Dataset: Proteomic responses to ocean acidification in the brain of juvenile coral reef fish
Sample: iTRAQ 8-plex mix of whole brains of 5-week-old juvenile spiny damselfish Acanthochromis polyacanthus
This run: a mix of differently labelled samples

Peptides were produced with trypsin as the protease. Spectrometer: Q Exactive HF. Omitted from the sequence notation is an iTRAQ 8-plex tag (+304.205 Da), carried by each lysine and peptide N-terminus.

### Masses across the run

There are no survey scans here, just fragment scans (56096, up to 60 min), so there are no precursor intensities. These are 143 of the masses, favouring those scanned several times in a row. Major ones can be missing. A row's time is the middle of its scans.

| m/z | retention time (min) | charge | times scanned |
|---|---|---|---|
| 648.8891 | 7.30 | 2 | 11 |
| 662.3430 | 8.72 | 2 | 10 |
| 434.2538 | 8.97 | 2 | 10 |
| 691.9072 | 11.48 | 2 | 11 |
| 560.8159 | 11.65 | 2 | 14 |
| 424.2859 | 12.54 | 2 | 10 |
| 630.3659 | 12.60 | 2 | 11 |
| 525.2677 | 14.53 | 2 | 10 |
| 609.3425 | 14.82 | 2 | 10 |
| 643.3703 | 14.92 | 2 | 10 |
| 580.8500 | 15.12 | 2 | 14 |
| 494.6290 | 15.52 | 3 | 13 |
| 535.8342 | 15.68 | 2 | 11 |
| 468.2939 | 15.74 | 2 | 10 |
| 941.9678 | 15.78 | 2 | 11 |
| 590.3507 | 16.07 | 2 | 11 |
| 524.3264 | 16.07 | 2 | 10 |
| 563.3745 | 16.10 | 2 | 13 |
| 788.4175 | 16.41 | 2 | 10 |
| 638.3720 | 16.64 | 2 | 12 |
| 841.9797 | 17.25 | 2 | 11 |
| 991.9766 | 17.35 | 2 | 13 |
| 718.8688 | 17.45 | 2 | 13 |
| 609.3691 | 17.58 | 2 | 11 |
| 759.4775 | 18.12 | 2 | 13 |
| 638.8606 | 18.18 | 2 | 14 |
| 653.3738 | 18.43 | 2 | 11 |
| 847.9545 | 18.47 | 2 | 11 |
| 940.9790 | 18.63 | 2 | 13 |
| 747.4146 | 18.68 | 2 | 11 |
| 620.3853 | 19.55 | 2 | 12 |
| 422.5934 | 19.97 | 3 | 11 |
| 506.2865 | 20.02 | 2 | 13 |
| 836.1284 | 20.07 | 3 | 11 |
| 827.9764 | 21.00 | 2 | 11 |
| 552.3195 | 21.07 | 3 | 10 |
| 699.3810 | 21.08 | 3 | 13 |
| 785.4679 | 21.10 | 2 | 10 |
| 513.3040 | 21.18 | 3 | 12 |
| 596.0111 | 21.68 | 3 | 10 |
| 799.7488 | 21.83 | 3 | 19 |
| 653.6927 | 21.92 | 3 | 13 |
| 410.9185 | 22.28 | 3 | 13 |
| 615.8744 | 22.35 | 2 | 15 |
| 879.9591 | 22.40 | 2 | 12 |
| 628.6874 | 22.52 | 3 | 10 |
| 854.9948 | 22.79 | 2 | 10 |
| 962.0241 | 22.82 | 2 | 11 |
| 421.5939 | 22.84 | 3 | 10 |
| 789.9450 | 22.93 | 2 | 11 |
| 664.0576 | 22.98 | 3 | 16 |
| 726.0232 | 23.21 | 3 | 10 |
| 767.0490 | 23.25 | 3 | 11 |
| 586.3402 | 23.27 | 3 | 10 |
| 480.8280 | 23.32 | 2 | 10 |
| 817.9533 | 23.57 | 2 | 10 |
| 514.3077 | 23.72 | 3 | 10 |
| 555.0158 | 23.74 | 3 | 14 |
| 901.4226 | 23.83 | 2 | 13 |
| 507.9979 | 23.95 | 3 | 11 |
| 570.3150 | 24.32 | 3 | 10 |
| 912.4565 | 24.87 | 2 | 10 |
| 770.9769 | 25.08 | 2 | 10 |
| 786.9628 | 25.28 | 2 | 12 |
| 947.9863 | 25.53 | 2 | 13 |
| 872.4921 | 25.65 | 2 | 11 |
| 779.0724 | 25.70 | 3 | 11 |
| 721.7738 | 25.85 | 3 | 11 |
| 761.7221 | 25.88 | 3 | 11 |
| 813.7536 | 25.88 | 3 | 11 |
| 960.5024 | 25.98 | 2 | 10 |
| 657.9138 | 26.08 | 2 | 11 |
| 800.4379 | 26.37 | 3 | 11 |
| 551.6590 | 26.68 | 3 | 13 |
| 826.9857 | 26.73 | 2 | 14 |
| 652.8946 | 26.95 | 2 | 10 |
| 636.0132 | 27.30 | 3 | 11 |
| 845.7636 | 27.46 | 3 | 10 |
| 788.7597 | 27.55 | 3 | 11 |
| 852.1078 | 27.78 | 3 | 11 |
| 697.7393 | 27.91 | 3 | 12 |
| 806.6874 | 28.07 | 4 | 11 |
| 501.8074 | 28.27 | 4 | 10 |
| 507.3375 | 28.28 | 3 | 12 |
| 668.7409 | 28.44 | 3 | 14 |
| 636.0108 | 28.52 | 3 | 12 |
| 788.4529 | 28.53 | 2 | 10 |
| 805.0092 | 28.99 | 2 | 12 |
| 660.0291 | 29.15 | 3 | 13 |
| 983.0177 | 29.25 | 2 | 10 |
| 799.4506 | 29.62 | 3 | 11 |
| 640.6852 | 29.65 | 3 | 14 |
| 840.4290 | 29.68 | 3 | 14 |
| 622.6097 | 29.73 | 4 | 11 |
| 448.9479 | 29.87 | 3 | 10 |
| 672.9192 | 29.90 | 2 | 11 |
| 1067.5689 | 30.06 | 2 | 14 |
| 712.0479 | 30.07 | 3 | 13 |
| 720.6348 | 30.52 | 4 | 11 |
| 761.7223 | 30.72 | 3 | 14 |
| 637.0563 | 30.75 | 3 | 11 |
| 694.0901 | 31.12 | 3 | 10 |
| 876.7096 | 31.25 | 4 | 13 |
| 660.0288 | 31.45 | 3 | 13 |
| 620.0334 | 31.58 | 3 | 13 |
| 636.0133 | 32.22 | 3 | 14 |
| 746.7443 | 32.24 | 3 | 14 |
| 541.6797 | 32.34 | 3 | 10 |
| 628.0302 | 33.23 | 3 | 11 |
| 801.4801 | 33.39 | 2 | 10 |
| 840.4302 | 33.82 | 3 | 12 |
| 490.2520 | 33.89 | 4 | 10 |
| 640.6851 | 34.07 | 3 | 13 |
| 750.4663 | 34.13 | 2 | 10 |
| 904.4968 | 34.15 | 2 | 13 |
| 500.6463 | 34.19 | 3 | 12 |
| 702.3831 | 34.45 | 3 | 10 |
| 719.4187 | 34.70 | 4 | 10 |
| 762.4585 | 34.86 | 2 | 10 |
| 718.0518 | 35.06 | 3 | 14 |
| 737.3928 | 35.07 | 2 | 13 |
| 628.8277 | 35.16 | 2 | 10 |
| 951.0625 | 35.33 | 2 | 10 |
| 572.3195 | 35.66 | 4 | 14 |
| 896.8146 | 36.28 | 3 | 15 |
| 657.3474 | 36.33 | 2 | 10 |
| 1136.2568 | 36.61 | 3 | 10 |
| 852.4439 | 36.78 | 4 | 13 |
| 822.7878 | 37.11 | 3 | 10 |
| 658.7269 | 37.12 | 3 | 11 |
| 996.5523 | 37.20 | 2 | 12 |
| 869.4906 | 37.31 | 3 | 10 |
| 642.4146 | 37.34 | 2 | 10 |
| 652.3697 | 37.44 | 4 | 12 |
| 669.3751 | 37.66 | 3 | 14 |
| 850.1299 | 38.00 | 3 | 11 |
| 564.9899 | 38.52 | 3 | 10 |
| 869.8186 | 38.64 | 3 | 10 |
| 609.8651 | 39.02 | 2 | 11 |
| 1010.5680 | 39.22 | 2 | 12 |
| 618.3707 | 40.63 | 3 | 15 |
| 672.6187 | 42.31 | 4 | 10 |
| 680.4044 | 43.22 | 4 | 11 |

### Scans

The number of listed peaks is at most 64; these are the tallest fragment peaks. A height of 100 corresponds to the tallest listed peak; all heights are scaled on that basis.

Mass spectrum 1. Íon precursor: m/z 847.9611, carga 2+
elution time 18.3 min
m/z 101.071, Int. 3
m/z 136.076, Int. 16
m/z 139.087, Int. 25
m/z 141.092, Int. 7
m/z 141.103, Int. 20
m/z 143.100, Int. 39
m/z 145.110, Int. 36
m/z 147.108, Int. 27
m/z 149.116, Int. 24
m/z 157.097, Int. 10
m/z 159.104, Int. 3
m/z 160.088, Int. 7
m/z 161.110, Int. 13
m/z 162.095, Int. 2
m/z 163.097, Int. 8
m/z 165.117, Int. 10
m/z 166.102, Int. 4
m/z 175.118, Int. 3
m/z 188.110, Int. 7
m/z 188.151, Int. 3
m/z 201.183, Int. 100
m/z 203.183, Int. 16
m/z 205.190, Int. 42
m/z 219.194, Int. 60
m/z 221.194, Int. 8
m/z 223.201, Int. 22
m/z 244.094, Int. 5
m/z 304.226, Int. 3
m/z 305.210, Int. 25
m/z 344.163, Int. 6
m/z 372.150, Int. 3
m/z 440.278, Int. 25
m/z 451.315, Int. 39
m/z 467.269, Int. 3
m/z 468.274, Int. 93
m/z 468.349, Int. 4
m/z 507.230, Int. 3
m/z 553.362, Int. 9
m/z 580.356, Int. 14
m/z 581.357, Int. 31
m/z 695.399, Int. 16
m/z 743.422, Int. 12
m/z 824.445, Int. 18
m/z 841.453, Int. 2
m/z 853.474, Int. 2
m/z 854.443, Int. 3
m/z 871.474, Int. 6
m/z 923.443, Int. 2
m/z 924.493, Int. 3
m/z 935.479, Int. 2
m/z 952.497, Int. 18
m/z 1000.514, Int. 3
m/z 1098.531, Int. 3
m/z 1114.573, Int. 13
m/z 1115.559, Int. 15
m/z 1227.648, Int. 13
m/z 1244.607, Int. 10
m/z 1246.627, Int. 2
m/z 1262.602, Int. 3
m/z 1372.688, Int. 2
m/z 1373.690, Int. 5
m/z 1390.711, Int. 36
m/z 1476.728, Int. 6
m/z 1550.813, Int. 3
Top hit: YINEQYEK
ID confidence: near certain, 99%
Fragment assignments: 451.315 [y1+], 580.356 [y2+], 743.422 [y3+], 871.474 [y4+], 1000.514 [y5+], 1114.573 [y6+], 1227.648 [y7+], 468.274 [b1+], 581.357 [b2+], 695.399 [b3+], 824.445 [b4+], 952.497 [b5+], 1115.559 [b6+], 1244.607 [b7+], 853.474 [y4-H2O+], 854.443 [y4-NH3+], 935.479 [b5-NH3+], 1098.531 [b6-NH3+], 440.278 [a1+], 553.362 [a2+], 372.150 [internal NEQ], 101.071 [imm. Q], 136.076 [imm. Y], 305.210 [intact tag]

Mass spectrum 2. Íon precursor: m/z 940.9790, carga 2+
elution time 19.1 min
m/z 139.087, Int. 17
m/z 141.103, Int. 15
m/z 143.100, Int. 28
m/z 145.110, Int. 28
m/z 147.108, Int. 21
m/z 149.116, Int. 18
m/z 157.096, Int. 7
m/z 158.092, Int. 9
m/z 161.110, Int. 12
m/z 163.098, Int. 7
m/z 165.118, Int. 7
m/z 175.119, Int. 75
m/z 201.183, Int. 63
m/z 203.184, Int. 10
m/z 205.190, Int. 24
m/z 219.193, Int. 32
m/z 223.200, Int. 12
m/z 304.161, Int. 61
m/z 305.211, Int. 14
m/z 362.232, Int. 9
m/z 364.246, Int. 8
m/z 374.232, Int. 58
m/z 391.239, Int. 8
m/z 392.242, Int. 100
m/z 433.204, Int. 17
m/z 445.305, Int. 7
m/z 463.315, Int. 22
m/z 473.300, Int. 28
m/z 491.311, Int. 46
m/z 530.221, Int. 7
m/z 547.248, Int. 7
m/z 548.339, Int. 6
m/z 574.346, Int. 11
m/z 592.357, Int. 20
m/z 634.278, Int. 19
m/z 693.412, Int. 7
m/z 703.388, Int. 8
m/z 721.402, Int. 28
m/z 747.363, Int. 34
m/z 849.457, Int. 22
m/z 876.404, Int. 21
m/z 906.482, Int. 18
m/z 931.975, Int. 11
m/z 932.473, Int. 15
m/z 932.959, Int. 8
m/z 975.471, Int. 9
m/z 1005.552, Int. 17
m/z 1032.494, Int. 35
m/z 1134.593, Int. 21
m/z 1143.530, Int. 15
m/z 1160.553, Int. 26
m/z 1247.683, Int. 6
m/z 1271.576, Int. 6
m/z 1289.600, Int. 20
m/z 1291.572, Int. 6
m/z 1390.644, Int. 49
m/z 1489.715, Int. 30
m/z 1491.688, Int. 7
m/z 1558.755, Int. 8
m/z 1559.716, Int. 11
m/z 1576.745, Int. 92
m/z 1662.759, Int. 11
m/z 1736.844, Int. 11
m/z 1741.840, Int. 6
Top hit: SVTEQGVELSNEER
ID confidence: near certain, 99%
Fragment assignments: 175.119 [y1+], 304.161 [y2+], 433.204 [y3+], 547.248 [y4+], 634.278 [y5+], 747.363 [y6+], 876.404 [y7+], 975.471 [y8+], 1032.494 [y9+], 1160.553 [y10+], 1289.600 [y11+], 1390.644 [y12+], 1489.715 [y13+], 392.242 [b1+], 491.311 [b2+], 592.357 [b3+], 721.402 [b4+], 849.457 [b5+], 906.482 [b6+], 1005.552 [b7+], 1134.593 [b8+], 1247.683 [b9+], 158.092 [y1-NH3+], 530.221 [y4-NH3+], 1143.530 [y10-NH3+], 1271.576 [y11-H2O+], 473.300 [b2-H2O+], 574.346 [b3-H2O+], 703.388 [b4-H2O+], 364.246 [a1+], 463.315 [a2+], 693.412 [a4+], 931.975 [parent-H2O++], 932.473 [parent-NH3++], 157.096 [internal GV], 305.211 [intact tag]

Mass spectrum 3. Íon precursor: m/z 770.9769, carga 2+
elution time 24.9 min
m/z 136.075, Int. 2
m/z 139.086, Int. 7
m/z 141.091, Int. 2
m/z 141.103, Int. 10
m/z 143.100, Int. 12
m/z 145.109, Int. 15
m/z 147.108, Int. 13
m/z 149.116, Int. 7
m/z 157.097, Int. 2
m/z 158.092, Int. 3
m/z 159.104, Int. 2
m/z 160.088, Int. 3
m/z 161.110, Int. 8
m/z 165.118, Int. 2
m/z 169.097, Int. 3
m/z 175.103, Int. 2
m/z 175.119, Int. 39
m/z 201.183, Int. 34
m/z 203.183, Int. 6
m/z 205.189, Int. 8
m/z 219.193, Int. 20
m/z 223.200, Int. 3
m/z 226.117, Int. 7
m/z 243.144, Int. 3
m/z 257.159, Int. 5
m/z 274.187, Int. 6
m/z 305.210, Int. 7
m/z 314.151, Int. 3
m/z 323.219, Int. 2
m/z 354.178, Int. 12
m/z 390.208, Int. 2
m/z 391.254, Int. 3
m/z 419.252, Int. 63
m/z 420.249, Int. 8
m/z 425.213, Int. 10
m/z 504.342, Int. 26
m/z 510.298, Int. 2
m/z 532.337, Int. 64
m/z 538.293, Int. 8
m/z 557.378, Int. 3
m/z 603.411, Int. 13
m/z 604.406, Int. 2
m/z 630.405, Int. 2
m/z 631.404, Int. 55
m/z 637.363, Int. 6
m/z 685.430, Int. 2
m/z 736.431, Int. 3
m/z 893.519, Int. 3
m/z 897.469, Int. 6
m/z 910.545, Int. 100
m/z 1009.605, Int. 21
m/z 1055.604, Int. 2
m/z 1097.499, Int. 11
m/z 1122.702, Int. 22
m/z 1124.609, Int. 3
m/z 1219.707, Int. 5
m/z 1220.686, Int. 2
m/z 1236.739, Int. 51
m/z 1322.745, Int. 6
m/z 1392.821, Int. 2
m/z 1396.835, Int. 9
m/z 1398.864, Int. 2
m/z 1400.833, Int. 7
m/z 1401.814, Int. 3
Top hit: NLVPQQALVVR
ID confidence: near certain, 99%
Fragment assignments: 175.119 [y1+], 274.187 [y2+], 557.378 [y5+], 685.430 [y6+], 910.545 [y8+], 1009.605 [y9+], 1122.702 [y10+], 419.252 [b1+], 532.337 [b2+], 631.404 [b3+], 1055.604 [b7+], 158.092 [y1-NH3+], 257.159 [y2-NH3+], 893.519 [y8-NH3+], 391.254 [a1+], 504.342 [a2+], 603.411 [a3+], 226.117 [internal PQ], 354.178 [internal PQQ], 425.213 [internal PQQA], 538.293 [internal PQQAL], 637.363 [internal PQQALV], 305.210 [intact tag]

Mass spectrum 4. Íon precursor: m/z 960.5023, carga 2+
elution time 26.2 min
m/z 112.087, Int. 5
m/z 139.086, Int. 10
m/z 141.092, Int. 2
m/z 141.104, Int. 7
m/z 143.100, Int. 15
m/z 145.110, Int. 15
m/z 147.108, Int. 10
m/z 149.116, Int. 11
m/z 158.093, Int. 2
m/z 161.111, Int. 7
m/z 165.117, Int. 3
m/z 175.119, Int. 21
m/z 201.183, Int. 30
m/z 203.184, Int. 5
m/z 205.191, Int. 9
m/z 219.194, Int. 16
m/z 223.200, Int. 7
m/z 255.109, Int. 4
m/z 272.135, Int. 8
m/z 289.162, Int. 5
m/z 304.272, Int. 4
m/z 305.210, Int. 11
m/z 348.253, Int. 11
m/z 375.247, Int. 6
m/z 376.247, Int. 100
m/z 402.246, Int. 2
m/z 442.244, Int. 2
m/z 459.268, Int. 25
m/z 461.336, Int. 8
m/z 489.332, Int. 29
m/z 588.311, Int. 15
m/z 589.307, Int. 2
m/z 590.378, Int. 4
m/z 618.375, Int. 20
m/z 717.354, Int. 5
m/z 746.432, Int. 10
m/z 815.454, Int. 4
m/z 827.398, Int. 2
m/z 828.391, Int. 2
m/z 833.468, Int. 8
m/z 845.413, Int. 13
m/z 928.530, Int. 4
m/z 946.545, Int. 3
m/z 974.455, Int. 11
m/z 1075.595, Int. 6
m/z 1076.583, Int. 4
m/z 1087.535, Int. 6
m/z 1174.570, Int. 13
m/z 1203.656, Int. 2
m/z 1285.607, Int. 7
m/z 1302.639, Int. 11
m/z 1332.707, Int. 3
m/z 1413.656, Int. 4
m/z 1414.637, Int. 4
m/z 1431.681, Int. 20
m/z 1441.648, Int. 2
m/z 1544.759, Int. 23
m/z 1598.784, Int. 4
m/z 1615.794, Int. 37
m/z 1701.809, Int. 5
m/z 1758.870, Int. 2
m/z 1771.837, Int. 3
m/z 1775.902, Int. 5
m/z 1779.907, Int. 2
Top hit: AIEQSIEQEEGLNR
ID confidence: near certain, 99%
Fragment assignments: 175.119 [y1+], 289.162 [y2+], 402.246 [y3+], 459.268 [y4+], 588.311 [y5+], 717.354 [y6+], 845.413 [y7+], 974.455 [y8+], 1087.535 [y9+], 1174.570 [y10+], 1302.639 [y11+], 1431.681 [y12+], 1544.759 [y13+], 376.247 [b1+], 489.332 [b2+], 618.375 [b3+], 746.432 [b4+], 833.468 [b5+], 946.545 [b6+], 1075.595 [b7+], 1203.656 [b8+], 1332.707 [b9+], 158.093 [y1-NH3+], 272.135 [y2-NH3+], 442.244 [y4-NH3+], 827.398 [y7-H2O+], 828.391 [y7-NH3+], 1285.607 [y11-NH3+], 1413.656 [y12-H2O+], 1414.637 [y12-NH3+], 815.454 [b5-H2O+], 348.253 [a1+], 461.336 [a2+], 590.378 [a3+], 112.087 [imm. R-NH3]

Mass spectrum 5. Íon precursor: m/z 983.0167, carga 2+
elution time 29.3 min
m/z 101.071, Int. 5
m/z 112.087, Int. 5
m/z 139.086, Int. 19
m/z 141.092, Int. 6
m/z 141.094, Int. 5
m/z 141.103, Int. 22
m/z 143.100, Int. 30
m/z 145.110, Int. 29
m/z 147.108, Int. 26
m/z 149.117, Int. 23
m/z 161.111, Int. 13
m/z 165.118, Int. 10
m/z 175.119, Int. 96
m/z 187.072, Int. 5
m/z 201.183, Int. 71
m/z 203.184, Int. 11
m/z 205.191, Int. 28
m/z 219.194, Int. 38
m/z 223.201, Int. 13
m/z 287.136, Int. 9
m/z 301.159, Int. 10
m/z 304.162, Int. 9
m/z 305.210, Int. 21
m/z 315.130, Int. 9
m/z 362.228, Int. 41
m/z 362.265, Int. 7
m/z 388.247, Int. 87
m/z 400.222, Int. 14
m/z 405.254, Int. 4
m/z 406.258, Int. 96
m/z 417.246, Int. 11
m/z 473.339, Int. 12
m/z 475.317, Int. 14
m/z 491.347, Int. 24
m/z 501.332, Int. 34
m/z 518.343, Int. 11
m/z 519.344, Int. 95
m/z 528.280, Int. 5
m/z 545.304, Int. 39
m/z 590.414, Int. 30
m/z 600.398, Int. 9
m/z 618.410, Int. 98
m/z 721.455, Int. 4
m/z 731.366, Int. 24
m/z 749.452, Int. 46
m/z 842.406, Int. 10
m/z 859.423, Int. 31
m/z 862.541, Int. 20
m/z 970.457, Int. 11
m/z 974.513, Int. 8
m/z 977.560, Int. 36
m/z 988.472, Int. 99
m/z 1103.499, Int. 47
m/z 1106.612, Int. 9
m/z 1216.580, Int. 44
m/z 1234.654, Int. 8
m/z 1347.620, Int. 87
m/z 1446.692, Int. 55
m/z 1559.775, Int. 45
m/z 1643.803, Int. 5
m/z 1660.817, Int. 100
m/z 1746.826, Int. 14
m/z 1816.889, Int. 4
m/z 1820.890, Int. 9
Top hit: TLVMLDEQGEQLER
ID confidence: near certain, 99%
Fragment assignments: 175.119 [y1+], 304.162 [y2+], 417.246 [y3+], 545.304 [y4+], 731.366 [y6+], 859.423 [y7+], 988.472 [y8+], 1103.499 [y9+], 1216.580 [y10+], 1347.620 [y11+], 1446.692 [y12+], 1559.775 [y13+], 406.258 [b1+], 519.344 [b2+], 618.410 [b3+], 749.452 [b4+], 862.541 [b5+], 977.560 [b6+], 1106.612 [b7+], 1234.654 [b8+], 287.136 [y2-NH3+], 400.222 [y3-NH3+], 528.280 [y4-NH3+], 842.406 [y7-NH3+], 970.457 [y8-H2O+], 501.332 [b2-H2O+], 600.398 [b3-H2O+], 491.347 [a2+], 590.414 [a3+], 721.455 [a4+], 974.513 [parent-NH3++], 187.072 [internal GE], 315.130 [internal EQG], 101.071 [imm. Q], 112.087 [imm. R-NH3], 305.210 [intact tag]

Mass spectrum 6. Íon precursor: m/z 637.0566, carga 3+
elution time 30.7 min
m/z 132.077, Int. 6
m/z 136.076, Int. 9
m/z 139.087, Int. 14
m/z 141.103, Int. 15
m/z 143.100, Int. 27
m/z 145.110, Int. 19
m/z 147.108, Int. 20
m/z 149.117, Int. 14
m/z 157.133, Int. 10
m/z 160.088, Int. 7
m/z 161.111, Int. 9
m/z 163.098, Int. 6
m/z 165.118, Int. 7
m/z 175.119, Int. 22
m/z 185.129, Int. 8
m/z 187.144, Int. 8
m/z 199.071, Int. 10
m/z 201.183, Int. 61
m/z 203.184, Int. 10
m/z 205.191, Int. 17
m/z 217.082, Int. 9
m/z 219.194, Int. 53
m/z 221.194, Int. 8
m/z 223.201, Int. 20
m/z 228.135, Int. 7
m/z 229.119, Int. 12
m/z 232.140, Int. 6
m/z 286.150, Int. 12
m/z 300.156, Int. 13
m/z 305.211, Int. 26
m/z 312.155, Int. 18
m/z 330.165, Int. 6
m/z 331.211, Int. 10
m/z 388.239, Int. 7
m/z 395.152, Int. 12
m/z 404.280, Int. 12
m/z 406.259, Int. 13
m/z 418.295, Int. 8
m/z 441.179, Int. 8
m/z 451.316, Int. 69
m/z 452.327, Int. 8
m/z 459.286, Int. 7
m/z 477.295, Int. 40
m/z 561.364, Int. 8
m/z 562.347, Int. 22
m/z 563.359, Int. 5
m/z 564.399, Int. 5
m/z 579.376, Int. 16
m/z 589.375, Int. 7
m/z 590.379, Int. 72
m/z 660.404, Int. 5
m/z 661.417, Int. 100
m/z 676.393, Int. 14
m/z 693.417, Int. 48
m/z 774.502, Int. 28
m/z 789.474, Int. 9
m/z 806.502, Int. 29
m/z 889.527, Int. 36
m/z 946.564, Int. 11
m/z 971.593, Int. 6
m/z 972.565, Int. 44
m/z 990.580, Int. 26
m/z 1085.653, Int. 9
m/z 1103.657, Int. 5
Top hit: TAIAIDTIINQK
ID confidence: near certain, 99%
Fragment assignments: 451.316 [y1+], 579.376 [y2+], 693.417 [y3+], 806.502 [y4+], 406.259 [b1+], 477.295 [b2+], 590.379 [b3+], 661.417 [b4+], 774.502 [b5+], 889.527 [b6+], 990.580 [b7+], 1103.657 [b8+], 561.364 [y2-H2O+], 562.347 [y2-NH3+], 676.393 [y3-NH3+], 789.474 [y4-NH3+], 459.286 [b2-H2O+], 972.565 [b7-H2O+], 1085.653 [b8-H2O+], 157.133 [internal AI-CO], 185.129 [internal AI], 199.071 [internal DT-H2O], 217.082 [internal DT], 228.135 [internal IN], 229.119 [internal ID], 300.156 [internal AID], 312.155 [internal IDT-H2O], 330.165 [internal IDT], 305.211 [intact tag]

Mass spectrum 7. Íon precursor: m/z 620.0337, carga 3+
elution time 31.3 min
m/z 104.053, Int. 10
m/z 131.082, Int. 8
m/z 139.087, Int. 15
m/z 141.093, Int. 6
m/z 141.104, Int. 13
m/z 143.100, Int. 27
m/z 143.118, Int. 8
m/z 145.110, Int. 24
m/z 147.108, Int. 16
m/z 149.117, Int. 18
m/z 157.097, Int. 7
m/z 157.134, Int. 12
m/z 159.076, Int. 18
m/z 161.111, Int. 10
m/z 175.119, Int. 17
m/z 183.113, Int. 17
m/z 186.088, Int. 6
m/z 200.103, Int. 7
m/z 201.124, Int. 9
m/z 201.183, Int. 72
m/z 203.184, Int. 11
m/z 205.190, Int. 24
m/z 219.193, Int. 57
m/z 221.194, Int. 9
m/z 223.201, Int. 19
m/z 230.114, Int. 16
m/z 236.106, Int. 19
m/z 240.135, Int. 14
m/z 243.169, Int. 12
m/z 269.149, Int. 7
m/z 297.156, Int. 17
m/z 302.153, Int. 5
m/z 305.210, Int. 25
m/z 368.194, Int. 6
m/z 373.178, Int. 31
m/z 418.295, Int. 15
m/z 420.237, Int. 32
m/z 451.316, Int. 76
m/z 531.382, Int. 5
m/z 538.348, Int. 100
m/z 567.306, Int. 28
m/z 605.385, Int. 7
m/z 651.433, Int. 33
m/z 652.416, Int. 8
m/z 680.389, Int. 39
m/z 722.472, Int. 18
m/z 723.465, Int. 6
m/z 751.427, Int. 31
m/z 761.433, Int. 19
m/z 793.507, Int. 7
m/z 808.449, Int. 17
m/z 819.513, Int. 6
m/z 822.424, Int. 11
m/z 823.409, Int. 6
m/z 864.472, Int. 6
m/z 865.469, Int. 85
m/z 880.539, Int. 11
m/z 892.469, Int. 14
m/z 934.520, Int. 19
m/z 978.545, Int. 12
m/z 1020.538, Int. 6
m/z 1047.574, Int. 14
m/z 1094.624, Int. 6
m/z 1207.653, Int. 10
Top hit: DFLAGGISAAISK
ID confidence: near certain, 99%
Fragment assignments: 451.316 [y1+], 538.348 [y2+], 651.433 [y3+], 722.472 [y4+], 793.507 [y5+], 880.539 [y6+], 420.237 [b1+], 567.306 [b2+], 680.389 [b3+], 751.427 [b4+], 808.449 [b5+], 865.469 [b6+], 978.545 [b7+], 1207.653 [b10+], 1047.574 [b8-H2O+], 131.082 [internal SA-CO], 159.076 [internal SA], 183.113 [internal IS-H2O], 186.088 [internal AGG], 201.124 [internal IS], 230.114 [internal SAA], 305.210 [intact tag]

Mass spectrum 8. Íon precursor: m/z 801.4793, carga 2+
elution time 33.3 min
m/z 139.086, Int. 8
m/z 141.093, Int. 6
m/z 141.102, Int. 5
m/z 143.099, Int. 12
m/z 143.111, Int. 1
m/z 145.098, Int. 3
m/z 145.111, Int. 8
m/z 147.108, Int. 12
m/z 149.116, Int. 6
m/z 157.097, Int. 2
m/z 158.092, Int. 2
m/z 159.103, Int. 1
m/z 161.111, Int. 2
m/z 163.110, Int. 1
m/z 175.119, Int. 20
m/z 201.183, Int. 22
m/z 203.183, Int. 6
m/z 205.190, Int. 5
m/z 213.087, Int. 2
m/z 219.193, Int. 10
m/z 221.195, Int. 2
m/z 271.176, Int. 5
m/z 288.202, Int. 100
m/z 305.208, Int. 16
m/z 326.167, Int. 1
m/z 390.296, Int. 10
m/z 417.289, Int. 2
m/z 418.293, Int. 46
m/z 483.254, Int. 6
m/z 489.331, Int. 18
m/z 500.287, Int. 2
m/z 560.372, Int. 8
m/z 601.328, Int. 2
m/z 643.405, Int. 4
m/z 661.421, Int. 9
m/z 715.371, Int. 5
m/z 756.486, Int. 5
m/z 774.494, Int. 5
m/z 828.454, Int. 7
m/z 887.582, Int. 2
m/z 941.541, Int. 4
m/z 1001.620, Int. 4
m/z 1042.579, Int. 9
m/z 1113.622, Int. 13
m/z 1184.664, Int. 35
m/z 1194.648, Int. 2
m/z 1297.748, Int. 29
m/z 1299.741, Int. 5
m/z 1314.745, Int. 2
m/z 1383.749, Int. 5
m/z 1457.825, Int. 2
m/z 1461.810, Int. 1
Top hit: IAATILNTPDLR
ID confidence: near certain, 99%
Fragment assignments: 175.119 [y1+], 288.202 [y2+], 500.287 [y4+], 601.328 [y5+], 715.371 [y6+], 828.454 [y7+], 941.541 [y8+], 1042.579 [y9+], 1113.622 [y10+], 1184.664 [y11+], 418.293 [b1+], 489.331 [b2+], 560.372 [b3+], 661.421 [b4+], 774.494 [b5+], 887.582 [b6+], 1001.620 [b7+], 1314.745 [b10+], 158.092 [y1-NH3+], 271.176 [y2-NH3+], 483.254 [y4-NH3+], 643.405 [b4-H2O+], 756.486 [b5-H2O+], 1297.748 [b10-NH3+], 390.296 [a1+], 213.087 [internal PD], 326.167 [internal PDL]

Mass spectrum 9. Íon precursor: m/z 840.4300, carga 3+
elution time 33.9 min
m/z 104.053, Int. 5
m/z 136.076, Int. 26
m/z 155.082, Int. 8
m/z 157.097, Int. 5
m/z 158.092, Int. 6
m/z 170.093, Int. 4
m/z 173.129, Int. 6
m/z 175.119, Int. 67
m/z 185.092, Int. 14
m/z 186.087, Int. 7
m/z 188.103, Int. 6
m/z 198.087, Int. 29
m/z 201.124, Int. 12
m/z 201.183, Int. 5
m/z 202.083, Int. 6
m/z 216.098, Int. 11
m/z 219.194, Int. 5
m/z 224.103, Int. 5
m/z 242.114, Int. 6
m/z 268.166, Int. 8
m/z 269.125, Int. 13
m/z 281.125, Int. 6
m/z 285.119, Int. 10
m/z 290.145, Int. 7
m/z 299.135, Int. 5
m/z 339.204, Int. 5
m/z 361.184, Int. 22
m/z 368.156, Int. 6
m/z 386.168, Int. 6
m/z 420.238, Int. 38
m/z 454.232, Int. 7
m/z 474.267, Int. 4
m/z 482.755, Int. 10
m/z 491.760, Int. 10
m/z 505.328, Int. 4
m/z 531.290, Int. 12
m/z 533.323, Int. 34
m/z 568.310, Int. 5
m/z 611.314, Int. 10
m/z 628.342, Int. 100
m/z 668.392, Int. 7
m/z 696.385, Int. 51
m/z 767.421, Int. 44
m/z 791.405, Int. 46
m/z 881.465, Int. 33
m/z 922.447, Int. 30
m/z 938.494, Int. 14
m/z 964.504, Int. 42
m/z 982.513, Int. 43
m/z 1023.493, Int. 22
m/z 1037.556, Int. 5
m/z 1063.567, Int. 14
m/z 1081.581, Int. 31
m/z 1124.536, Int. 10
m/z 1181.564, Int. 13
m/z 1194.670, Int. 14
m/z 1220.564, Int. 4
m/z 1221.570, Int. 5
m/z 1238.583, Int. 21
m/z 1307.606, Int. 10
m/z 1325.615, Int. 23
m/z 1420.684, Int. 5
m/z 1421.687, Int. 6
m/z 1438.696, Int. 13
Top hit: DLYANTVLSGGTTMYPGIADR
ID confidence: near certain, 99%
Fragment assignments: 175.119 [y1+], 290.145 [y2+], 361.184 [y3+], 474.267 [y4+], 531.290 [y5+], 628.342 [y6+], 791.405 [y7+], 922.447 [y8+], 1023.493 [y9+], 1124.536 [y10+], 1181.564 [y11+], 1238.583 [y12+], 1325.615 [y13+], 1438.696 [y14+], 420.238 [b1+], 533.323 [b2+], 696.385 [b3+], 767.421 [b4+], 881.465 [b5+], 982.513 [b6+], 1081.581 [b7+], 1194.670 [b8+], 158.092 [y1-NH3+], 611.314 [y6-NH3+], 1220.564 [y12-H2O+], 1221.570 [y12-NH3+], 1307.606 [y13-H2O+], 1420.684 [y14-H2O+], 1421.687 [y14-NH3+], 964.504 [b6-H2O+], 1063.567 [b7-H2O+], 505.328 [a2+], 668.392 [a3+], 155.082 [internal PG], 173.129 [internal TV-CO], 186.087 [internal AN], 188.103 [internal NT-CO], 198.087 [internal NT-H2O], 201.124 [internal TV], 202.083 [internal SGG], 216.098 [internal NT], 268.166 [internal PGI], 339.204 [internal PGIA], 454.232 [internal PGIAD], 104.053 [imm. M], 136.076 [imm. Y]

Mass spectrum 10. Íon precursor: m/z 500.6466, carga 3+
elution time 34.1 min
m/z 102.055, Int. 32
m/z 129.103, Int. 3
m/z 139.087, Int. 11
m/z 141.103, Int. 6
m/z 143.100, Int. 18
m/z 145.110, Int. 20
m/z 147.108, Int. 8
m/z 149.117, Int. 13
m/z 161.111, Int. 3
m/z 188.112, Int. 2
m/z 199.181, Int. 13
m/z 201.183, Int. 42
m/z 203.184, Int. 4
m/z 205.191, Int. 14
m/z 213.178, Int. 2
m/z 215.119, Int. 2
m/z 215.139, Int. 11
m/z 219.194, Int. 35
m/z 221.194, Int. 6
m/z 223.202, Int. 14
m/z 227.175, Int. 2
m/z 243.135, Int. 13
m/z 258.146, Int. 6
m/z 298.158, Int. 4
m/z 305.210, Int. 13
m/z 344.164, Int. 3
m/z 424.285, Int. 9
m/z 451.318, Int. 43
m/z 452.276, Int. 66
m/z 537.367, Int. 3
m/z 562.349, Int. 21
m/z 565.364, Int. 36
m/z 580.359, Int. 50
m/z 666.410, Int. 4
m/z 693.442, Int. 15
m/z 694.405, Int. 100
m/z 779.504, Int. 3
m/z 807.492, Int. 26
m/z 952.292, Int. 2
Top hit: FIELIEK
ID confidence: near certain, 99%
Fragment assignments: 451.318 [y1+], 580.359 [y2+], 693.442 [y3+], 452.276 [b1+], 565.364 [b2+], 694.405 [b3+], 807.492 [b4+], 562.349 [y2-H2O+], 424.285 [a1+], 537.367 [a2+], 666.410 [a3+], 199.181 [internal LI-CO], 215.139 [internal IE-CO], 227.175 [internal LI], 243.135 [internal IE], 102.055 [imm. E], 305.210 [intact tag]

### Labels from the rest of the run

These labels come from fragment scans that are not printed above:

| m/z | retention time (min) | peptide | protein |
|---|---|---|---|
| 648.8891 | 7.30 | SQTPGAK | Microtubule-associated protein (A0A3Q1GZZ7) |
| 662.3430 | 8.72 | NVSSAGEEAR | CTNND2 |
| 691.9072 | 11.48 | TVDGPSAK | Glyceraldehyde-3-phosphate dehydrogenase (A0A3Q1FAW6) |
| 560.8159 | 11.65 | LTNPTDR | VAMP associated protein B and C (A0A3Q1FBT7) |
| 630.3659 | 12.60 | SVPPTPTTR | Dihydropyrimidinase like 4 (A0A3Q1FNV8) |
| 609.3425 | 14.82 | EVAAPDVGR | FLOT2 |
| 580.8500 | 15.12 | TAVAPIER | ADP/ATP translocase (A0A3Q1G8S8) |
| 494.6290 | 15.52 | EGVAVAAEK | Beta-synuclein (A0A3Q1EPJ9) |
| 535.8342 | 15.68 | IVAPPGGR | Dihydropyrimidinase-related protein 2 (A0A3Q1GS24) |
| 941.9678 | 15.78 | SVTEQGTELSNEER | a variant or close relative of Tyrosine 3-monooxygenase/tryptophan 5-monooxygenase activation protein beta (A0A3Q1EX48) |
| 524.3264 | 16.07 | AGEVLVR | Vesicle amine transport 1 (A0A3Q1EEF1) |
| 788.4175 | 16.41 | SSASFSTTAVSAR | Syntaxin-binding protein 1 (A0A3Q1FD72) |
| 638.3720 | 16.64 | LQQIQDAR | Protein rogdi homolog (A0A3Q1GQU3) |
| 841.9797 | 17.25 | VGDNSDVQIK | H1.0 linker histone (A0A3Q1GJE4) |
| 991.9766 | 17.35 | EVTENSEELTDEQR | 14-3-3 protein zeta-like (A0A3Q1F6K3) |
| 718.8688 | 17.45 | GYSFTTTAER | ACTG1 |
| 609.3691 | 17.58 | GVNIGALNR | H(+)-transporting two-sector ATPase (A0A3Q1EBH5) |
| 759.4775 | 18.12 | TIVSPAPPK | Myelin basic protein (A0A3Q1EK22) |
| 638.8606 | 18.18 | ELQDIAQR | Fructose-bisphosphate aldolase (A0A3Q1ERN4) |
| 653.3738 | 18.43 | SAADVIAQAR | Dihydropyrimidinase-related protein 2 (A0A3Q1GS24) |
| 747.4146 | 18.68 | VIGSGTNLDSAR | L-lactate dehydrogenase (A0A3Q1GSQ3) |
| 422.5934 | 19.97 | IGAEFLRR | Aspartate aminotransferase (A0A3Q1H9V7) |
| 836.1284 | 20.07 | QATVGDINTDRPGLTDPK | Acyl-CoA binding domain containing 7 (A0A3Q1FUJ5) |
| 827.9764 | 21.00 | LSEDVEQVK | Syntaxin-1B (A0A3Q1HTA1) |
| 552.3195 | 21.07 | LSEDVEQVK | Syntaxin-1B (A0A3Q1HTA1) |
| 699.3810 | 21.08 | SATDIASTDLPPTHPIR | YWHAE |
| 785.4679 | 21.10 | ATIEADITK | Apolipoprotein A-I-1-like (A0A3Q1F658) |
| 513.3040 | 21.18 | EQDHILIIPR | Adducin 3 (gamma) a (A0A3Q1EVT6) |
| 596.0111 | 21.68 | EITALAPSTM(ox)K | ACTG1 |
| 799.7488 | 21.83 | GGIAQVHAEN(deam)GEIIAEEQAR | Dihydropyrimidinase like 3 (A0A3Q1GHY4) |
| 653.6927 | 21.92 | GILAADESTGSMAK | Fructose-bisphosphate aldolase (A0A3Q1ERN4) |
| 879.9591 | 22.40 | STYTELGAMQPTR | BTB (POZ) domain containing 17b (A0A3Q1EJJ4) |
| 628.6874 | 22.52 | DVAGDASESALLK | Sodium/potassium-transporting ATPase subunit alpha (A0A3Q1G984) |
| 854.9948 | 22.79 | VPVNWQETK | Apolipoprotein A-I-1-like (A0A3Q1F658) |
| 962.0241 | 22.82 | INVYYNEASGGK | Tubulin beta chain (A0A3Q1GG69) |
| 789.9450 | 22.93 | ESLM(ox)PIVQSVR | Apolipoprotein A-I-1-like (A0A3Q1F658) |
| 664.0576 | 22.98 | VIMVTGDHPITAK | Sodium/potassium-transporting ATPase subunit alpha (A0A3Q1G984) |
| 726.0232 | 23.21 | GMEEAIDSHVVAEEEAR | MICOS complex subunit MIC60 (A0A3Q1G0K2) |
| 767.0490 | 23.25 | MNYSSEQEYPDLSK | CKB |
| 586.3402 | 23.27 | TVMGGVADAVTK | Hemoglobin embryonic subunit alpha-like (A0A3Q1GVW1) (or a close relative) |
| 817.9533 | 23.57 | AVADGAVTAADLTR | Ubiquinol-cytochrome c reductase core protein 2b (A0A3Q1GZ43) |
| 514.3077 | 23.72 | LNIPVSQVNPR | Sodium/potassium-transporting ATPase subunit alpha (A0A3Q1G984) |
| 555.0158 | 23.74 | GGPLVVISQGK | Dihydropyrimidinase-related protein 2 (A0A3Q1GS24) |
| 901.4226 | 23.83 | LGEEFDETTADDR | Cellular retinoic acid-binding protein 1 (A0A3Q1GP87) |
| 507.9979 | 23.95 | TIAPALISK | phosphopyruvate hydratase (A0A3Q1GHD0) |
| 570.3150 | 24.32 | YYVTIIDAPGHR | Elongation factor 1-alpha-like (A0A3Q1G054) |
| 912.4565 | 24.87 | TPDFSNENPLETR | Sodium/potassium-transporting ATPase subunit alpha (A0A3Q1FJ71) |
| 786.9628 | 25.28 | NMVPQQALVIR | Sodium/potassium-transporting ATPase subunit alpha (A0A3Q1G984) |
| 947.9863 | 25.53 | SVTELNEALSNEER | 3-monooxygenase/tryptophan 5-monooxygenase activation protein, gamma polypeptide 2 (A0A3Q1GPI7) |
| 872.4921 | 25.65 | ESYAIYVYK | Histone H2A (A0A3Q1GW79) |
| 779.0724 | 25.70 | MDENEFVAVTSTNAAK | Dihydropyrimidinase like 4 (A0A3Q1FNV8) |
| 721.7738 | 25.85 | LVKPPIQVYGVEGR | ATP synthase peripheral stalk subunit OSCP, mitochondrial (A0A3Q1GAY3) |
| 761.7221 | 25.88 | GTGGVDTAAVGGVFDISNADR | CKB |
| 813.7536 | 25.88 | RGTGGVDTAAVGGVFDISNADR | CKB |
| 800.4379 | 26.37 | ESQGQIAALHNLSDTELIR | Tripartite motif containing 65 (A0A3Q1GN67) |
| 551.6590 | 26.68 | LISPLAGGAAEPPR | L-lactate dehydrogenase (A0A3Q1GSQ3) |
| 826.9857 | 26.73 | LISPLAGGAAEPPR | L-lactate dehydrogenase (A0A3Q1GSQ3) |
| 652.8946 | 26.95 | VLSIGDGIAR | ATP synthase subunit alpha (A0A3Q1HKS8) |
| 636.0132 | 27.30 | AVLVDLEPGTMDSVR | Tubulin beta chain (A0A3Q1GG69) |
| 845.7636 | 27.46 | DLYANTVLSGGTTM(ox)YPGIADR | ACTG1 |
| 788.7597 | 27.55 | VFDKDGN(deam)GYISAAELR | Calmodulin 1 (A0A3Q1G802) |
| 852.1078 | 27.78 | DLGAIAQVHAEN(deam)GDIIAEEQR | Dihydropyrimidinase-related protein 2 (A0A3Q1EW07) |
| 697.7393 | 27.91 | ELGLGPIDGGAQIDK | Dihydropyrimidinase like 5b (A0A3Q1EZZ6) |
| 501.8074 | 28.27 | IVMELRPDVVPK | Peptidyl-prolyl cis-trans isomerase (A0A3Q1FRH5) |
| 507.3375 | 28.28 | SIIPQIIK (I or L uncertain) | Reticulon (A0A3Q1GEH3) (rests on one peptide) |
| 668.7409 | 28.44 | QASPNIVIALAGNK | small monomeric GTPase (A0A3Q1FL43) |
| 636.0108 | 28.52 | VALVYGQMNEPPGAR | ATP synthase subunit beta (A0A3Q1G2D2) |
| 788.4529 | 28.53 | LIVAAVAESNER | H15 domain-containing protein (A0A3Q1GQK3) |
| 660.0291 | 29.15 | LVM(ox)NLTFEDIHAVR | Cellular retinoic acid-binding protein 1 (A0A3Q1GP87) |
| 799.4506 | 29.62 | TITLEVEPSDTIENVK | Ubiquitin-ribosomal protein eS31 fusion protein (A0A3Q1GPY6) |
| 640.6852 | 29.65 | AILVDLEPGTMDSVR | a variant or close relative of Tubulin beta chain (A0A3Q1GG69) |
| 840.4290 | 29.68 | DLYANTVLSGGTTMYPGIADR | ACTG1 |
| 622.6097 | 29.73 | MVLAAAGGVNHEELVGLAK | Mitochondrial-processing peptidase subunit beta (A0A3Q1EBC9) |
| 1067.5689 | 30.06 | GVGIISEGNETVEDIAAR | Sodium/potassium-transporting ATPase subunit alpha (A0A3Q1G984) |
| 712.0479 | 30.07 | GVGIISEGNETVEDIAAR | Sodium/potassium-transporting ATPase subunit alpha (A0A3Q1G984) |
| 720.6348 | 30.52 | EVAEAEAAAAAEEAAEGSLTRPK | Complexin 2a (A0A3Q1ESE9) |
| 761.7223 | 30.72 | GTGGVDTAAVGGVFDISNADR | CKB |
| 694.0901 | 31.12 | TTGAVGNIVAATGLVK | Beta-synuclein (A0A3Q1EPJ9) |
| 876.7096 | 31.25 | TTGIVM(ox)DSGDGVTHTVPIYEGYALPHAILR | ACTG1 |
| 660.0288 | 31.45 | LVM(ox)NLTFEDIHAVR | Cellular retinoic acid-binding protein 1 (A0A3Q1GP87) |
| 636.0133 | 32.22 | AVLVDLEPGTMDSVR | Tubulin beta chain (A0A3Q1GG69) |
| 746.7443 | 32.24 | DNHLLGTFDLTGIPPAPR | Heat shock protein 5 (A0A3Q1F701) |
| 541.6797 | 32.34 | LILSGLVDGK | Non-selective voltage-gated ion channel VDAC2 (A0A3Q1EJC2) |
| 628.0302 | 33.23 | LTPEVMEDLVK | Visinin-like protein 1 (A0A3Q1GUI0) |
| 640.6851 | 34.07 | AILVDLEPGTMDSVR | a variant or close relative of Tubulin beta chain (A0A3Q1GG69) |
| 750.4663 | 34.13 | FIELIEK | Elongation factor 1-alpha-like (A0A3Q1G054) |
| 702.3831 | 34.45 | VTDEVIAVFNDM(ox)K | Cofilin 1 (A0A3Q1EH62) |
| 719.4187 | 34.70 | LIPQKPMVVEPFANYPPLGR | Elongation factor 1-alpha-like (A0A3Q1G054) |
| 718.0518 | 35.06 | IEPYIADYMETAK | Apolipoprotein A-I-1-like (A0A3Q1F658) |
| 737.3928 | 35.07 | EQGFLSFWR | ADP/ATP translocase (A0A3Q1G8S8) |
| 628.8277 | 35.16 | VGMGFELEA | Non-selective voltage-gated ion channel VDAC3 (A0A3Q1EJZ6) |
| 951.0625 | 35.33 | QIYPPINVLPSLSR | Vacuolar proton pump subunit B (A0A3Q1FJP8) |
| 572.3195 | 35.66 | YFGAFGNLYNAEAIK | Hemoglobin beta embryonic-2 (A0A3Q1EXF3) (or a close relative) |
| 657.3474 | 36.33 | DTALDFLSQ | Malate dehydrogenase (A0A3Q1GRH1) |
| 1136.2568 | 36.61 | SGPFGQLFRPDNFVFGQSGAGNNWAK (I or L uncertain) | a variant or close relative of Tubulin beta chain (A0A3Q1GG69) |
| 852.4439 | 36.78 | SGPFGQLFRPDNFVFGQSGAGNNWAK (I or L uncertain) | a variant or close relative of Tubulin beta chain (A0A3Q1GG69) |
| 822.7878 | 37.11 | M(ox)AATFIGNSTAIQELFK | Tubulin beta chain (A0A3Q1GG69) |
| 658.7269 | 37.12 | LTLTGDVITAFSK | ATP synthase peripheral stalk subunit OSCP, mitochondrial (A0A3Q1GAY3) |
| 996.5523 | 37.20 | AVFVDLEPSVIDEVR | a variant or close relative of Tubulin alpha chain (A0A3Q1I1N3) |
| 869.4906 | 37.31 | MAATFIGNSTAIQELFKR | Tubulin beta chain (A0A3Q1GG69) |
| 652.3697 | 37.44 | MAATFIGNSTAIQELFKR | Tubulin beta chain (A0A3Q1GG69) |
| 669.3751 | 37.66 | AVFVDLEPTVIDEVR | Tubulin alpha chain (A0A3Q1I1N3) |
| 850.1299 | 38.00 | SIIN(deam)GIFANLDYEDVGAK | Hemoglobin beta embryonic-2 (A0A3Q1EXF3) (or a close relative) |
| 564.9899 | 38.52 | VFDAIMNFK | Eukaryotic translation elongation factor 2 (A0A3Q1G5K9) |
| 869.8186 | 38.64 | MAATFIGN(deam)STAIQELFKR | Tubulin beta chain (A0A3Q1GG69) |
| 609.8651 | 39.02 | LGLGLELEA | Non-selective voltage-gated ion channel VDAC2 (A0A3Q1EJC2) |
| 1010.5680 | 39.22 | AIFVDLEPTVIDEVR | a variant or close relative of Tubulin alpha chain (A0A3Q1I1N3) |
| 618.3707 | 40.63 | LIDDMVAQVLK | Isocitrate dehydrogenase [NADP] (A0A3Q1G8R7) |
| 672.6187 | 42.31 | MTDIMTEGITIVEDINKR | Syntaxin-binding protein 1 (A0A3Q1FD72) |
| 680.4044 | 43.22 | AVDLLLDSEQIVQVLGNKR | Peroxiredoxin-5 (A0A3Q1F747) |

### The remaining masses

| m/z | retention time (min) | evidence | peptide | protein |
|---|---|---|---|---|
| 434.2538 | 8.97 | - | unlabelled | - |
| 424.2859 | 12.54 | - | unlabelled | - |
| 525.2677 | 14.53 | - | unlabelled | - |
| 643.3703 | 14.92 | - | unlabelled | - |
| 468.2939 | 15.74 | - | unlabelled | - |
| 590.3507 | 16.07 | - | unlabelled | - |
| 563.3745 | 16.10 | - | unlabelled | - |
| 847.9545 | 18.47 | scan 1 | YINEQYEK | Neuronal-specific septin-3 (A0A3Q1H029) |
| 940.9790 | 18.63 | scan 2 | SVTEQGVELSNEER | Tyrosine 3-monooxygenase/tryptophan 5-monooxygenase activation protein beta (A0A3Q1EX48) |
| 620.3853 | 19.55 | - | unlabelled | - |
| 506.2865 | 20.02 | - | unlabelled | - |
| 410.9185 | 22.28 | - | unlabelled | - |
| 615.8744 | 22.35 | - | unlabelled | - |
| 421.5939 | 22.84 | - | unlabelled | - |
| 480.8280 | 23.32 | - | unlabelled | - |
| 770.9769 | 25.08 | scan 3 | NLVPQQALVVR | Sodium/potassium-transporting ATPase subunit alpha (A0A3Q1FJ71) |
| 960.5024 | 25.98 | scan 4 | AIEQSIEQEEGLNR | Syntaxin-1B (A0A3Q1HTA1) |
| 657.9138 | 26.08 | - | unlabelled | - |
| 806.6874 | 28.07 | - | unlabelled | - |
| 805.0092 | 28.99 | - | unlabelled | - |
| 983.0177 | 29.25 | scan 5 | TLVMLDEQGEQLER | Multifunctional fusion protein (A0A3Q1FBZ5) |
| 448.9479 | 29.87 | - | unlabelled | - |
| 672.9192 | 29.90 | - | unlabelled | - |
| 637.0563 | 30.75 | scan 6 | TAIAIDTIINQK | ATP synthase subunit alpha (A0A3Q1HKS8) |
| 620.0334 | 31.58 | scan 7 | DFLAGGISAAISK | ADP/ATP translocase (A0A3Q1G8S8) |
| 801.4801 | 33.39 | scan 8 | IAATILNTPDLR | Aspartate aminotransferase (A0A3Q1GDW7) |
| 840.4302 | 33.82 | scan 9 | DLYANTVLSGGTTMYPGIADR | ACTG1 |
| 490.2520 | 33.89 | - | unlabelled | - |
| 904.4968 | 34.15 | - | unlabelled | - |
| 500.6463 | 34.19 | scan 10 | FIELIEK | Elongation factor 1-alpha-like (A0A3Q1G054) |
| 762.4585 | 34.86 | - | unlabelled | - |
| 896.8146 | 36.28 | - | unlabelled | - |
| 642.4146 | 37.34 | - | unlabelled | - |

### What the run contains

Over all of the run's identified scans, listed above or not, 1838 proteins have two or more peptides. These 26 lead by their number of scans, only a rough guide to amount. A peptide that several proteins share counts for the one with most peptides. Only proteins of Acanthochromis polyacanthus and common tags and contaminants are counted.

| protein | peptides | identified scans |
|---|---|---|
| Tubulin beta chain (A0A3Q1GG69) | 35 | 2120 |
| Actin gamma 1 (ACTG1, A0A3Q1F7P5) | 31 | 1116 |
| Tubulin alpha chain (A0A3Q1I1N3) | 32 | 1016 |
| Histone H2A (A0A3Q1GW79) | 15 | 497 |
| Sodium/potassium-transporting ATPase subunit alpha (A0A3Q1G984) | 54 | 449 |
| ATP synthase subunit alpha (A0A3Q1HKS8) | 43 | 445 |
| Cellular retinoic acid-binding protein 1 (A0A3Q1GP87) | 9 | 405 |
| Histone H4 (A0A3Q1FG14) | 14 | 370 |
| Spectrin alpha chain, non-erythrocytic 1 (A0A3Q1EVZ1) | 115 | 355 |
| Tyrosine 3-monooxygenase/tryptophan 5-monooxygenase activation protein beta (A0A3Q1EX48) | 29 | 350 |
| Apolipoprotein A-I-1-like (A0A3Q1F658) | 24 | 340 |
| Heat shock protein family A (Hsp70) member 8b (A0A3Q1EEF6) | 39 | 304 |
| Spectrin beta chain (A0A3Q1EEU2) | 98 | 247 |
| Fructose-bisphosphate aldolase (A0A3Q1ERN4) | 28 | 237 |
| Dihydropyrimidinase like 5b (A0A3Q1EZZ6) | 24 | 221 |
| Cytoplasmic dynein 1 heavy chain 1 (A0A3Q1GM75) | 104 | 216 |
| Syntaxin-binding protein 1 (A0A3Q1FD72) | 32 | 209 |
| Myelin basic protein (A0A3Q1EK22) | 12 | 203 |
| Isocitrate dehydrogenase [NADP] (A0A3Q1G8R7) | 25 | 201 |
| Multifunctional fusion protein (A0A3Q1FBZ5) | 17 | 200 |
| Interferon-induced GTP-binding protein Mx (A0A3Q1GSW4) | 49 | 198 |
| Elongation factor 1-alpha-like (A0A3Q1G054) | 29 | 197 |
| phosphopyruvate hydratase (A0A3Q1GHD0) | 32 | 184 |
| Malate dehydrogenase (A0A3Q1GRH1) | 17 | 180 |
| Dihydropyrimidinase-related protein 2 (A0A3Q1GS24) | 24 | 179 |
| creatine kinase (CKB, A0A3Q1GU17) | 18 | 179 |